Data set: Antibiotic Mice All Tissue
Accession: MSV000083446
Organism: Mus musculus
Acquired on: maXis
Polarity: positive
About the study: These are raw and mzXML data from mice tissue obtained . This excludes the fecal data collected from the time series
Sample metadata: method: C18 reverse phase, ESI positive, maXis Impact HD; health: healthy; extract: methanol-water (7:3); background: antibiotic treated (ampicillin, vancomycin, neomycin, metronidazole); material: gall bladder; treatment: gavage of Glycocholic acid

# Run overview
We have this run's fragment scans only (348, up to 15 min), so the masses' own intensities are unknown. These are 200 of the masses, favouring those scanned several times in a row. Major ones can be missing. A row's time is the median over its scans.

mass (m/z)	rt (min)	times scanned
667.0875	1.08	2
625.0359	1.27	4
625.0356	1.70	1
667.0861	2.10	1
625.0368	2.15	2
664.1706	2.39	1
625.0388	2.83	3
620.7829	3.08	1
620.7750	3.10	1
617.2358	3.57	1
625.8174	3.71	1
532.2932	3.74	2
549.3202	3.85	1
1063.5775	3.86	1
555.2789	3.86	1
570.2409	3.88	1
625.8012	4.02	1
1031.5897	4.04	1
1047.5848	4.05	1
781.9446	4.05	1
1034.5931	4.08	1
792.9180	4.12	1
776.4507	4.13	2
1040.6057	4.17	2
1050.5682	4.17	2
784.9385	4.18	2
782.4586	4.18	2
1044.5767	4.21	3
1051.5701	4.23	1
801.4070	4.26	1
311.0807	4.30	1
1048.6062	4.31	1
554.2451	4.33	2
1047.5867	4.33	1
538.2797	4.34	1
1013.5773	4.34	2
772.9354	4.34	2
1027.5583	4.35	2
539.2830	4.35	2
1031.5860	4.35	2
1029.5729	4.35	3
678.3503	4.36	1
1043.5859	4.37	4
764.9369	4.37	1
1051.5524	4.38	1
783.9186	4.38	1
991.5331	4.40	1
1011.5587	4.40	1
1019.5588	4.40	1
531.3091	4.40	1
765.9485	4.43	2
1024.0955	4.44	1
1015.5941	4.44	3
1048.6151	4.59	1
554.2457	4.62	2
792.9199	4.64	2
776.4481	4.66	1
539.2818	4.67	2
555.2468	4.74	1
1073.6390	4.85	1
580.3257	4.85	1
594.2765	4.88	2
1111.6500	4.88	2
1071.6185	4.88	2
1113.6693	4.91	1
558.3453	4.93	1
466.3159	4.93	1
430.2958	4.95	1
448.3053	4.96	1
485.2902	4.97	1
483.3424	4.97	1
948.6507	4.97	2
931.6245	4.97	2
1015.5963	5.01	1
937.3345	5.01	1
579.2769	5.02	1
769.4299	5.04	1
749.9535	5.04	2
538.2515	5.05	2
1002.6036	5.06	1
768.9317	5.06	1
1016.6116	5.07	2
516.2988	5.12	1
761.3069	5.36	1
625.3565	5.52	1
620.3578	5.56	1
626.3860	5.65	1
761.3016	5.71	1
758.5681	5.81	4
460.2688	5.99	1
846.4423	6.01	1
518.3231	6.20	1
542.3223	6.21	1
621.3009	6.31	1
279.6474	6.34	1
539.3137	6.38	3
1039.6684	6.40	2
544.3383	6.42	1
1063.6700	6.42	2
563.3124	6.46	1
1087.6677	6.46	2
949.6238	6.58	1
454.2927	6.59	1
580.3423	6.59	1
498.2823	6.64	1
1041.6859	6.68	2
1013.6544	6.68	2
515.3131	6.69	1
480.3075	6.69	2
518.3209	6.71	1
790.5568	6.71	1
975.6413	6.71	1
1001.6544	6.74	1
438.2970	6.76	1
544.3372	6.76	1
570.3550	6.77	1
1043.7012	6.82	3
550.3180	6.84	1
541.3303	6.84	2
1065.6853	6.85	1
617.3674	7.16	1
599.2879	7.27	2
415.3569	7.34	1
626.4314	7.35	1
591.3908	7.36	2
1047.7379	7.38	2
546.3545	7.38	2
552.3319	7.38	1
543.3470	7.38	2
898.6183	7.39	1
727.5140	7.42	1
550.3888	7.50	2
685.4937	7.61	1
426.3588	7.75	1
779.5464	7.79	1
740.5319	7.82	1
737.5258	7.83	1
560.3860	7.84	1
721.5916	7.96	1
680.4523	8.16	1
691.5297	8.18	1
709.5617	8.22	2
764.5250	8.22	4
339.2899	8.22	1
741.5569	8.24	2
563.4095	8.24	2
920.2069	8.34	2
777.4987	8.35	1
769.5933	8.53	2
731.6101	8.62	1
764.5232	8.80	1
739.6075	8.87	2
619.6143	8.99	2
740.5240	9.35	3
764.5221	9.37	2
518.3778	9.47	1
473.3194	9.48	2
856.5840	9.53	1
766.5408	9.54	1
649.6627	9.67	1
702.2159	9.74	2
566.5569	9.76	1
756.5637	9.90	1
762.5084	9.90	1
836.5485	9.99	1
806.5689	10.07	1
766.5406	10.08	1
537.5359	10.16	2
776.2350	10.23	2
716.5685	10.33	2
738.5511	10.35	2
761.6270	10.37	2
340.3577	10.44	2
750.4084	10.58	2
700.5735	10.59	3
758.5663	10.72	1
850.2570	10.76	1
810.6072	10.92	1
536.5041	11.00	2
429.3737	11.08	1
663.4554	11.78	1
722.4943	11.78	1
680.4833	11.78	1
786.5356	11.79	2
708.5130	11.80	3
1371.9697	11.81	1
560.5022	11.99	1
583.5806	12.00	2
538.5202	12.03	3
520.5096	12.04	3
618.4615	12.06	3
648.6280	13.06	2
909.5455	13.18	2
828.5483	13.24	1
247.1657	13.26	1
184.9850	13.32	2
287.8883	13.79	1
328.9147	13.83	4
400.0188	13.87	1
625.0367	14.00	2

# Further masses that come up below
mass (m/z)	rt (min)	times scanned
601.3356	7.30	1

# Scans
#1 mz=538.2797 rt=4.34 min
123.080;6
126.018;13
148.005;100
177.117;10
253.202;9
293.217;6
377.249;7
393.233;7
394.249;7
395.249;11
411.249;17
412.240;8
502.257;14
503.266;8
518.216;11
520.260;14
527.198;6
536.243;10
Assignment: Likely Taurocholic acid, CC(CCC(=O)NCCS(=O)(=O)O)C1CCC2C3C(O)CC4CC(O)CCC4(C)C3CC(O)C12C or a close isomer (C26H45NO7S, [M+Na]+). (p = 0.83).
Structure candidates for C26H45NO7S [M+Na]+, most likely first:
- Taurocholic acid, CC(CCC(=O)NCCS(=O)(=O)O)C1CCC2C3C(O)CC4CC(O)CCC4(C)C3CC(O)C12C (20%)
- CC(CC(O)C(=O)NCCS(=O)(=O)O)C1CCC2C3C(O)CC4CC(O)CCC4(C)C3CCC12C (8%)
- taurohyocholic acid, CC(CCC(=O)NCCS(=O)(=O)O)C1CCC2C3C(O)C(O)C4CC(O)CCC4(C)C3CCC12C (7%)
- CC(CCC(=O)NCCS(=O)(=O)O)C1CCC2C3(O)CCC4CC(O)CCC4(C)C3CC(O)C12C (6%)
- none of these (59%)
Assigned peaks:
- 123.080: C8H11O+
- 126.018: C5H4NO3+

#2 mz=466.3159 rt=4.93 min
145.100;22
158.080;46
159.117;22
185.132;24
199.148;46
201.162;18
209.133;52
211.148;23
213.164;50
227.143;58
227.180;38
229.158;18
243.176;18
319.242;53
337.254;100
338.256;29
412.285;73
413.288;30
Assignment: Neutral formula C26H43NO6 ([M+H]+); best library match glycocholic acid, SMILES CC(CCC(=O)NCC(=O)O)C1CCC2C3C(O)CC4CC(O)CCC4(C)C3CC(O)C12C. No standard was run, so an isomer is possible.
Assigned peaks:
- 145.100: C11H13+
- 158.080: C7H12NO3+ (piece *C(C)CCC(=O)NCC(=O)O)
- 159.117: C12H15+
- 185.132: C14H17+
- 199.148: C15H19+
- 201.162: C15H21+
- 209.133: C16H17+
- 211.148: C16H19+
- 213.164: C16H21+
- 227.143: C16H19O+
- 227.180: C17H23+
- 229.158: C16H21O+
- 243.176: C17H23O+
- 319.242: C24H31+
- 337.254: C24H33O+
- 412.285: C26H38NO3+

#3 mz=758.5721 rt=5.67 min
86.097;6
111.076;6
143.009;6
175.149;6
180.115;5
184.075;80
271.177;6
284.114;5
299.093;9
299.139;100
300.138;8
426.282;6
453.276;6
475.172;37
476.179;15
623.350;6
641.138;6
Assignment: phosphatidylcholine; PC 34:2; C42H80NO8P; [M+H]+. Only the total of carbons and double bonds is known.
Assigned peaks:
- 86.097: C5H12N+
- 143.009: C2H8O5P+
- 175.149: C13H19+
- 184.075: C12H10NO+
- 299.139: C15H24O4P+

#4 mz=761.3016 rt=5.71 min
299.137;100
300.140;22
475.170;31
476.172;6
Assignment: [M+H]+ of C39H44N4O12; a weak lead is Bilirubin glucuronide, C=CC1=C(C)C(=Cc2[nH]c(Cc3[nH]c(C=C4NC(=O)C(C)=C4C=C)c(C)c3CCC(=O)O)c(CCC(=O)OC3OC(C(=O)O)C(O)C(O)C3O)c2C)NC1=O or something close to it. (p = 0.53). Class: Tetrapyrroles and derivatives.
Structure candidates for C39H44N4O12 [M+H]+, most likely first:
- Bilirubin glucuronide, C=CC1=C(C)C(=Cc2[nH]c(Cc3[nH]c(C=C4NC(=O)C(C)=C4C=C)c(C)c3CCC(=O)O)c(CCC(=O)OC3OC(C(=O)O)C(O)C(O)C3O)c2C)NC1=O (23%)
- mono(glucosyluronic acid)bilirubin, C=CC1=C(C)C(=Cc2[nH]c(Cc3[nH]c(C=C4NC(=O)C(C)=C4C=C)c(C)c3CCC(=O)OC3OC(C(=O)O)C(O)C(O)C3O)c(CCC(=O)O)c2C)NC1=O (21%)
- C=CC1=C(C)C(=Cc2[nH]c(Cc3[nH]c(C=C4NC(=O)C(C)=C4C=C)c(C)c3CCC(=O)O)c(CCC(=O)OC3C(O)C(O)OC(C(=O)O)C3O)c2C)NC1=O (3%)
- C=CC1=C(C)C(=Cc2[nH]c(Cc3[nH]c(C=C4NC(=O)C(C)=C4C=C)c(C)c3CCC(=O)O)c(CCC(=O)OC3C(O)OC(C(=O)O)C(O)C3O)c2C)NC1=O (3%)
- none of these (50%)

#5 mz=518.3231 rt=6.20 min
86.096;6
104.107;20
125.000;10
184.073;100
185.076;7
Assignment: Fragments are those of a lysophosphatidylcholine. Mass fits LPC 18:3, C26H48NO7P, as [M+H]+.
Assigned peaks:
- 86.096: C5H12N+
- 104.107: C5H14NO+
- 125.000: C2H6O4P+
- 184.073: C5H15NO4P+

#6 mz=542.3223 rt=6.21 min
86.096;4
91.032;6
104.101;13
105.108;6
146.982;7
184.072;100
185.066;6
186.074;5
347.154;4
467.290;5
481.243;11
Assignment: A weak lead: LPC 20:5, C28H48NO7P, [M+H]+. This scan alone may not settle the call. (p = 0.65).
Assigned peaks:
- 86.096: C5H12N+
- 184.072: C5H15NO4P+
- 467.290: C26H44O5P+

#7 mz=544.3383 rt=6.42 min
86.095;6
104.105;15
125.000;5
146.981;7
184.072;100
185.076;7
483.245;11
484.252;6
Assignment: Likely the lipid LPC 20:4 (C28H50NO7P, [M+H]+). (p = 0.87).
Assigned peaks:
- 125.000: C2H6O4P+
- 184.072: C5H15NO4P+

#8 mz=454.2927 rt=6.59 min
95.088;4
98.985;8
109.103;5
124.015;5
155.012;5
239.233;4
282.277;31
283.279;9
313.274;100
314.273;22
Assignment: Level 3: LPE 16:0 | C21H44NO7P | [M+H]+. Branching and the place of the chain on the backbone are not determined.
Assigned peaks:
- 98.985: H4O4P+
- 124.015: C2H7NO3P+
- 282.277: C18H36NO+
- 313.274: C19H37O3+

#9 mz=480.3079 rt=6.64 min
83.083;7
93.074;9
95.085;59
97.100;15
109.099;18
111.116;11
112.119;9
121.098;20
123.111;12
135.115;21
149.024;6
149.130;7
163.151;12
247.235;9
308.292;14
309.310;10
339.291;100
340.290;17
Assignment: LPE 18:1, C23H46NO7P, [M+H]+; lysophosphatidylethanolamine by its class-specific fragments.
Assigned peaks:
- 95.085: C7H11+
- 97.100: C7H13+
- 111.116: C8H15+
- 149.024: C8H5O3+
- 308.292: C20H38NO+
- 339.291: C21H39O3+

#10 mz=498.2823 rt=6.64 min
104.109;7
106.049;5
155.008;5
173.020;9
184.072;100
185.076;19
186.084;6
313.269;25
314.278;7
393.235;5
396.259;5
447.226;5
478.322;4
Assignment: A weak lead: LPS 16:0, C22H44NO9P, [M+H]+. (p = 0.63).
Assigned peaks:
- 106.049: C3H8NO3+
- 173.020: C3H10O6P+
- 184.072: C5H15NO4P+

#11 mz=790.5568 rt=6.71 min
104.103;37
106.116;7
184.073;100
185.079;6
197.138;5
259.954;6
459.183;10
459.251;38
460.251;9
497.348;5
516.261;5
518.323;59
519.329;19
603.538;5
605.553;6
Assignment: A weak lead: PC 34:2;O2, C42H80NO10P, [M+H]+. This scan alone may not settle the call. (p = 0.68).
Assigned peaks:
- 184.073: C5H15NO4P+
- 459.251: C23H40O7P+
- 497.348: C28H49O7+
- 518.323: C26H49NO7P+
- 603.538: C39H71O4+
- 605.553: C39H73O4+

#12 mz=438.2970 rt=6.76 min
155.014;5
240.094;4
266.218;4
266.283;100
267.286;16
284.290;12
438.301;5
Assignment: A weak lead: LPE O-16:1, C21H44NO6P, [M+H]+. This scan alone may not settle the call. (p = 0.67).
Assigned peaks:
- 266.283: C18H36N+
- 438.301: C21H45NO6P+ (precursor)

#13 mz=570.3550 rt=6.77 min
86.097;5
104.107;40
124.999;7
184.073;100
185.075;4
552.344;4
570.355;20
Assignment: Fragments are those of a lysophosphatidylcholine. Mass fits LPC 22:5, C30H52NO7P, as [M+H]+. The chain is known only by its carbons and double bonds.
Assigned peaks:
- 86.097: C5H12N+
- 104.107: C5H14NO+
- 124.999: C2H6O4P+
- 184.073: C5H15NO4P+
- 552.344: C30H51NO6P+
- 570.355: C30H53NO7P+ (precursor)

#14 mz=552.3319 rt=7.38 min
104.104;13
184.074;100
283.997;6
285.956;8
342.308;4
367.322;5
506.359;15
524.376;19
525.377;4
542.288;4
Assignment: A weak lead: LPS 20:1, C26H50NO9P, [M+H]+. This scan alone may not settle the call. (p = 0.62).
Assigned peaks:
- 367.322: C23H43O3+

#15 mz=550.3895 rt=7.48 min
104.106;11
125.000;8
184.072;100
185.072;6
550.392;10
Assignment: Lipid: LPC 20:1 (C28H56NO7P, [M+H]+).
Assigned peaks:
- 104.106: C5H14NO+
- 125.000: C2H6O4P+
- 184.072: C5H15NO4P+
- 550.392: C28H57NO7P+ (precursor)

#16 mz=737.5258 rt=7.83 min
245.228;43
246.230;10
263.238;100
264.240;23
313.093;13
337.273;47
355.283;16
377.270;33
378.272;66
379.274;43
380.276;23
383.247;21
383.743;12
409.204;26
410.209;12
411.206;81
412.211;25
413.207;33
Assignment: A weak lead: SM 36:6;O3, C41H73N2O7P, [M+H]+. This scan alone may not settle the call. (p = 0.69).
Assigned peaks:
- 245.228: C18H29+
- 263.238: C18H31O+
- 313.093: C13H18N2O5P+
- 337.273: C21H37O3+
- 411.206: C20H32N2O5P+
- 413.207: C21H34O6P+

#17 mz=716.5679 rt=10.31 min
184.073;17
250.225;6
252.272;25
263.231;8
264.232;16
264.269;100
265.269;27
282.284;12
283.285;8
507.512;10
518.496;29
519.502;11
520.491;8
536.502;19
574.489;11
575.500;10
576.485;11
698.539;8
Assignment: Likely the lipid HexCer 34:1;O3 (C40H77NO9, [M+H]+). (p = 0.89).
Assigned peaks:
- 264.232: C17H30NO+
- 264.269: C18H34N+
- 507.512: C34H67O2+
- 518.496: C34H64NO2+
- 520.491: C37H62N+
- 536.502: C34H66NO3+
- 575.500: C37H67O4+
- 576.485: C32H66NO7+

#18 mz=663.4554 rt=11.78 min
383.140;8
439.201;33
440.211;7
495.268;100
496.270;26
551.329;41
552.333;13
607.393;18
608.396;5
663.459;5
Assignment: [M+H]+ of Tris(2,4-di-tert-butylphenyl)phosphate (C42H63O4P); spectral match. CC(C)(C)c1ccc(OP(=O)(Oc2ccc(C(C)(C)C)cc2C(C)(C)C)Oc2ccc(C(C)(C)C)cc2C(C)(C)C)c(C(C)(C)C)c1.
Assigned peaks:
- 383.140: C22H24O4P+
- 439.201: C26H32O4P+
- 495.268: C30H40O4P+
- 551.329: C34H48O4P+
- 607.393: C38H56O4P+
- 663.459: C42H64O4P+ (precursor)

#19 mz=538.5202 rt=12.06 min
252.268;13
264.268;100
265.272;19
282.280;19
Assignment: Cer 18:1;O2/16:0, C34H67NO3, [M+H]+; ceramide by its class-specific fragments.
Assigned peaks:
- 252.268: C17H34N+
- 264.268: C18H34N+
- 282.280: C18H36NO+

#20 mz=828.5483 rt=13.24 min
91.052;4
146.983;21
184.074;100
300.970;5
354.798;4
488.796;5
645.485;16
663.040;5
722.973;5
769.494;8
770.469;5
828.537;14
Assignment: Lipid PC 40:9 (C48H78NO8P, [M+H]+); chains and positions are not fixed. This scan alone may not settle the call. (p = 0.91).
Assigned peaks:
- 146.983: C4H4O4P+
- 770.469: C44H69NO8P+

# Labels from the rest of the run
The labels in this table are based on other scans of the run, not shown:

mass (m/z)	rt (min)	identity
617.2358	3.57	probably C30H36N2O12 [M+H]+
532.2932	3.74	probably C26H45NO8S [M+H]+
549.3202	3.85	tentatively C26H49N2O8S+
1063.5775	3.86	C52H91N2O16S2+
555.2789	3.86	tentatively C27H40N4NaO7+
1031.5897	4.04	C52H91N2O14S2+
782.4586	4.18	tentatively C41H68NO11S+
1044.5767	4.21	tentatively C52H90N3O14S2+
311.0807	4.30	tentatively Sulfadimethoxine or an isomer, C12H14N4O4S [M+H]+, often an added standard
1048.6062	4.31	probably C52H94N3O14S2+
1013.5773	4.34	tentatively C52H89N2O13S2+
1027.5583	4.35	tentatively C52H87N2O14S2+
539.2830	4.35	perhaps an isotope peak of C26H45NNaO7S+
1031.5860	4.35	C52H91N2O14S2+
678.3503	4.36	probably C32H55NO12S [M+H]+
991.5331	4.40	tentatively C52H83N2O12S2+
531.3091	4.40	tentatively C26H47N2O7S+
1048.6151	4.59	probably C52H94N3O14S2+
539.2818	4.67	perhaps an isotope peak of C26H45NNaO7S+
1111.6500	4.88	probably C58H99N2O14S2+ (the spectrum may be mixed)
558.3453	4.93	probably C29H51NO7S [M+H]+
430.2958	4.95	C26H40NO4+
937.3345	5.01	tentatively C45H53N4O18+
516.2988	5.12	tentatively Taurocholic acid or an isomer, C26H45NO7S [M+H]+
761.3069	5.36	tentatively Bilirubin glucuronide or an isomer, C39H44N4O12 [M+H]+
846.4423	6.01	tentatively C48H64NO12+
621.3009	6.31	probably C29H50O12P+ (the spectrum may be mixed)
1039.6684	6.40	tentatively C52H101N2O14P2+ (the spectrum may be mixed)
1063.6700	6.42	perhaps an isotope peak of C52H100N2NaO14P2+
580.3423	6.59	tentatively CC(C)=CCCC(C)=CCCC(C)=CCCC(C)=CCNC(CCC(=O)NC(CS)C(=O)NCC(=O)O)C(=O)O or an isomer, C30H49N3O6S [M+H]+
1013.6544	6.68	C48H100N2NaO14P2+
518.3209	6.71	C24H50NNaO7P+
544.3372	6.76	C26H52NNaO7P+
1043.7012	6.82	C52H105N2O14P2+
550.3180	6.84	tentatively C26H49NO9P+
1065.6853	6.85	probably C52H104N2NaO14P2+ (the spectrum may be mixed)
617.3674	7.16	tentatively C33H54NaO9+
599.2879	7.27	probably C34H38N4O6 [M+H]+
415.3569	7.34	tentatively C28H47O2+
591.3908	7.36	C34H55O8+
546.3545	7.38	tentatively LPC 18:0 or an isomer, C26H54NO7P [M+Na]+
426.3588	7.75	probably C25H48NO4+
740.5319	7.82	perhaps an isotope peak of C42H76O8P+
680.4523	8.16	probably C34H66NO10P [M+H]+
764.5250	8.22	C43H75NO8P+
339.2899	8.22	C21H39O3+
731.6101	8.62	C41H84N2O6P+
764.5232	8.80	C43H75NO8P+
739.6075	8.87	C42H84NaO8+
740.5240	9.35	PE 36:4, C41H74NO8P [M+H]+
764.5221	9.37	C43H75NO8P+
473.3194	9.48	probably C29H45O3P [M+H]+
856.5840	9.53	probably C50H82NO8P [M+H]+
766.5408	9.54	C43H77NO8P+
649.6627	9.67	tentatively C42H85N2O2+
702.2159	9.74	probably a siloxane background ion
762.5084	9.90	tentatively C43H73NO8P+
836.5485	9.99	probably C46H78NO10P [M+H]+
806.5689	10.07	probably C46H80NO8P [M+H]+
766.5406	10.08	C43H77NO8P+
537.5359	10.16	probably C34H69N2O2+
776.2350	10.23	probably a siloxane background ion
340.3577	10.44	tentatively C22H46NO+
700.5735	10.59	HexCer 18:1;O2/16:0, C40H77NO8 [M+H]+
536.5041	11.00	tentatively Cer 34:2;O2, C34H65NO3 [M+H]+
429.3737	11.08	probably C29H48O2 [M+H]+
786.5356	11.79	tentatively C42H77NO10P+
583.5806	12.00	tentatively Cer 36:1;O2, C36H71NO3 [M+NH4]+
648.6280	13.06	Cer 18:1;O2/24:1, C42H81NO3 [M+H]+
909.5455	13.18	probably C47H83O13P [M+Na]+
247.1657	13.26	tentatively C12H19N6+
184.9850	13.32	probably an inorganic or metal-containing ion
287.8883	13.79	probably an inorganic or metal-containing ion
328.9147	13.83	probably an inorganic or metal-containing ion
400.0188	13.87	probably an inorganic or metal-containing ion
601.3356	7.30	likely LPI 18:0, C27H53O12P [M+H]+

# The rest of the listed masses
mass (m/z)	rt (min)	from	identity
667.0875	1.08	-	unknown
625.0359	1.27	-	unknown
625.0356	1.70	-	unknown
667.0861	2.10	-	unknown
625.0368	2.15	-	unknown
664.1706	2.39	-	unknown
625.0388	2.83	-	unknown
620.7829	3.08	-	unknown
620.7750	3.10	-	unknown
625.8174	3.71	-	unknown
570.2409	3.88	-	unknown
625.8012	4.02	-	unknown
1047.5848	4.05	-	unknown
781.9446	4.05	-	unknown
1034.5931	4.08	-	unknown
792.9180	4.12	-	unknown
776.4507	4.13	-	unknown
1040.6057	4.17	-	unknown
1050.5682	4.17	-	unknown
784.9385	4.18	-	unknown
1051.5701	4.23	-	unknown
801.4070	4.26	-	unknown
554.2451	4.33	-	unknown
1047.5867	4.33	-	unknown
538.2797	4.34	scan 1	likely Taurocholic acid or an isomer, C26H45NO7S [M+Na]+
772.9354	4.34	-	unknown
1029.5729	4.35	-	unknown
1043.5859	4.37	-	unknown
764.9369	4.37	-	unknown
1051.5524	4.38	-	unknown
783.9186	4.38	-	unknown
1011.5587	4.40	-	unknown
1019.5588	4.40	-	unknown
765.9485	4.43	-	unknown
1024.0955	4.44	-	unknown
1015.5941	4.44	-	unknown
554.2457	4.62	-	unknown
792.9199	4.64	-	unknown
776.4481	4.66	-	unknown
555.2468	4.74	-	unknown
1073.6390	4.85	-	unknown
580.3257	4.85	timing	probably [M+Na]+ of the molecule that gives 558.3453 (C29H51NO7S)
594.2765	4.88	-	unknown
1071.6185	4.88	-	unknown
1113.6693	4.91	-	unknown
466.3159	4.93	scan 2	putatively glycocholic acid, C26H43NO6 [M+H]+
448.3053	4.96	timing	probably [M+H-H2O]+ of the molecule that gives 466.3159 (putatively glycocholic acid)
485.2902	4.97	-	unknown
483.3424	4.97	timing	probably [M+NH4]+ of the molecule that gives 466.3159 (putatively glycocholic acid)
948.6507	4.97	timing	probably [2M+NH4]+ of the molecule that gives 466.3159 (putatively glycocholic acid)
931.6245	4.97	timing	probably [2M+H]+ of the molecule that gives 466.3159 (putatively glycocholic acid)
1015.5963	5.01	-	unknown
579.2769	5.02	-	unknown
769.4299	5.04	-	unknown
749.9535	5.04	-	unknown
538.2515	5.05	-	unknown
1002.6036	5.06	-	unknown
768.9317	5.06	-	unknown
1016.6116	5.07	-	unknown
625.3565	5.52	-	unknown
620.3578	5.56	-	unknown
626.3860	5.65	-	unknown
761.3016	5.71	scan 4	tentatively Bilirubin glucuronide or an isomer, C39H44N4O12 [M+H]+
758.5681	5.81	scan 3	PC 34:2, C42H80NO8P [M+H]+
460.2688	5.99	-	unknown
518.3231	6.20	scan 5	LPC 18:3, C26H48NO7P [M+H]+
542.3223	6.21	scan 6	tentatively LPC 20:5, C28H48NO7P [M+H]+
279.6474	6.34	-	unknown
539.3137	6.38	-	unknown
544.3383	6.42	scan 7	likely LPC 20:4, C28H50NO7P [M+H]+
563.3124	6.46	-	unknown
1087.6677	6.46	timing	probably [2M+H]+ of the molecule that gives 544.3383 (likely LPC 20:4)
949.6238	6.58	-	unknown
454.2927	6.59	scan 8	LPE 16:0, C21H44NO7P [M+H]+
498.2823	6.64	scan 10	tentatively LPS 16:0, C22H44NO9P [M+H]+
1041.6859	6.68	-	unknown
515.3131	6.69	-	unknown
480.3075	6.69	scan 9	LPE 18:1, C23H46NO7P [M+H]+
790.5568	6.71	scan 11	tentatively PC 34:2;O2, C42H80NO10P [M+H]+
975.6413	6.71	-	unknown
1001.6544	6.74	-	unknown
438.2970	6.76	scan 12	tentatively LPE O-16:1, C21H44NO6P [M+H]+
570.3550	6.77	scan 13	LPC 22:5, C30H52NO7P [M+H]+
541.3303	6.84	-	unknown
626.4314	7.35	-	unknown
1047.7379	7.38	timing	probably [2M+H]+ of the molecule that gives 546.3545 (tentatively LPC 18:0 or an isomer)
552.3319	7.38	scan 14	tentatively LPS 20:1, C26H50NO9P [M+H]+
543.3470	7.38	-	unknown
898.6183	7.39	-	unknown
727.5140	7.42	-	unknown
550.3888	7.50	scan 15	LPC 20:1, C28H56NO7P [M+H]+
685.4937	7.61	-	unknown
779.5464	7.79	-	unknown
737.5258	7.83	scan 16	tentatively SM 36:6;O3, C41H73N2O7P [M+H]+
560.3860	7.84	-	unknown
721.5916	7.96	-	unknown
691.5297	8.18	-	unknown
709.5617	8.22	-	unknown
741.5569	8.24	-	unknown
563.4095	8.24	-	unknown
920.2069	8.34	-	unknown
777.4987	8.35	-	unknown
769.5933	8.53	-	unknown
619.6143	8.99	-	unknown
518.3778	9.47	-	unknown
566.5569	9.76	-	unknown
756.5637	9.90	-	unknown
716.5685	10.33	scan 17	likely HexCer 34:1;O3, C40H77NO9 [M+H]+
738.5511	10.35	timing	probably [M+Na]+ of the molecule that gives 716.5685 (likely HexCer 34:1;O3)
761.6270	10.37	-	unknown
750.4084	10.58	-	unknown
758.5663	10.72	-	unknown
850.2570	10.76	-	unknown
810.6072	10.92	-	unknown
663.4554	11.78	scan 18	putatively Tris(2,4-di-tert-butylphenyl)phosphate, C42H63O4P [M+H]+, usually a lab contaminant
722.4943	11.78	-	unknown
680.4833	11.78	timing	probably [M+NH4]+ of the molecule that gives 663.4554 (putatively Tris(2,4-di-tert-butylphenyl)phosphate), usually a lab contaminant
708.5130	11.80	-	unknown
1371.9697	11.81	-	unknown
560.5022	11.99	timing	probably [M+Na]+ of the molecule that gives 538.5202 (Cer 18:1;O2/16:0)
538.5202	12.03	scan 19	Cer 18:1;O2/16:0, C34H67NO3 [M+H]+
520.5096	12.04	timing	probably [M+H-H2O]+ of the molecule that gives 538.5202 (Cer 18:1;O2/16:0)
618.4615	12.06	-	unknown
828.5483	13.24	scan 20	likely PC 40:9, C48H78NO8P [M+H]+
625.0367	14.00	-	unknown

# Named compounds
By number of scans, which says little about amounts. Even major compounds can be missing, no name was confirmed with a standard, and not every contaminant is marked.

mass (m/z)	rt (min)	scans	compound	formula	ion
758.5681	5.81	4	PC 34:2	C42H80NO8P	[M+H]+
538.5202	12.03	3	Cer 18:1;O2/16:0	C34H67NO3	[M+H]+
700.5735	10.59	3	HexCer 18:1;O2/16:0	C40H77NO8	[M+H]+
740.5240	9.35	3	PE 36:4	C41H74NO8P	[M+H]+
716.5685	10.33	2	likely HexCer 34:1;O3	C40H77NO9	[M+H]+
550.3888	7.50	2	LPC 20:1	C28H56NO7P	[M+H]+
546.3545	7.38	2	tentatively LPC 18:0 or an isomer	C26H54NO7P	[M+Na]+
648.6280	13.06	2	Cer 18:1;O2/24:1	C42H81NO3	[M+H]+
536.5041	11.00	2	tentatively Cer 34:2;O2	C34H65NO3	[M+H]+
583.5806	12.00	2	tentatively Cer 36:1;O2	C36H71NO3	[M+NH4]+
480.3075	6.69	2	LPE 18:1	C23H46NO7P	[M+H]+
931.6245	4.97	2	putatively glycocholic acid	C26H43NO6	probably [2M+H]+
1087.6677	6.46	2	likely LPC 20:4	C28H50NO7P	probably [2M+H]+
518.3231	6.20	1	LPC 18:3	C26H48NO7P	[M+H]+
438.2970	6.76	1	tentatively LPE O-16:1	C21H44NO6P	[M+H]+
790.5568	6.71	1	tentatively PC 34:2;O2	C42H80NO10P	[M+H]+
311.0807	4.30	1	tentatively Sulfadimethoxine or an isomer, often an added standard	C12H14N4O4S	[M+H]+
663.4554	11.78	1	putatively Tris(2,4-di-tert-butylphenyl)phosphate, usually a lab contaminant	C42H63O4P	[M+H]+
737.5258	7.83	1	tentatively SM 36:6;O3	C41H73N2O7P	[M+H]+
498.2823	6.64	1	tentatively LPS 16:0	C22H44NO9P	[M+H]+
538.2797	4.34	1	likely Taurocholic acid or an isomer	C26H45NO7S	[M+Na]+
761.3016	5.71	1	tentatively Bilirubin glucuronide or an isomer	C39H44N4O12	[M+H]+
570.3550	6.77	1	LPC 22:5	C30H52NO7P	[M+H]+
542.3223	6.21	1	tentatively LPC 20:5	C28H48NO7P	[M+H]+
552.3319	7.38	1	tentatively LPS 20:1	C26H50NO9P	[M+H]+
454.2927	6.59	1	LPE 16:0	C21H44NO7P	[M+H]+
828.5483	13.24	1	likely PC 40:9	C48H78NO8P	[M+H]+
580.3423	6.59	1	tentatively CC(C)=CCCC(C)=CCCC(C)=CCCC(C)=CCNC(CCC(=O)NC(CS)C(=O)NCC(=O)O)C(=O)O or an isomer	C30H49N3O6S	[M+H]+
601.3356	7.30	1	likely LPI 18:0	C27H53O12P	[M+H]+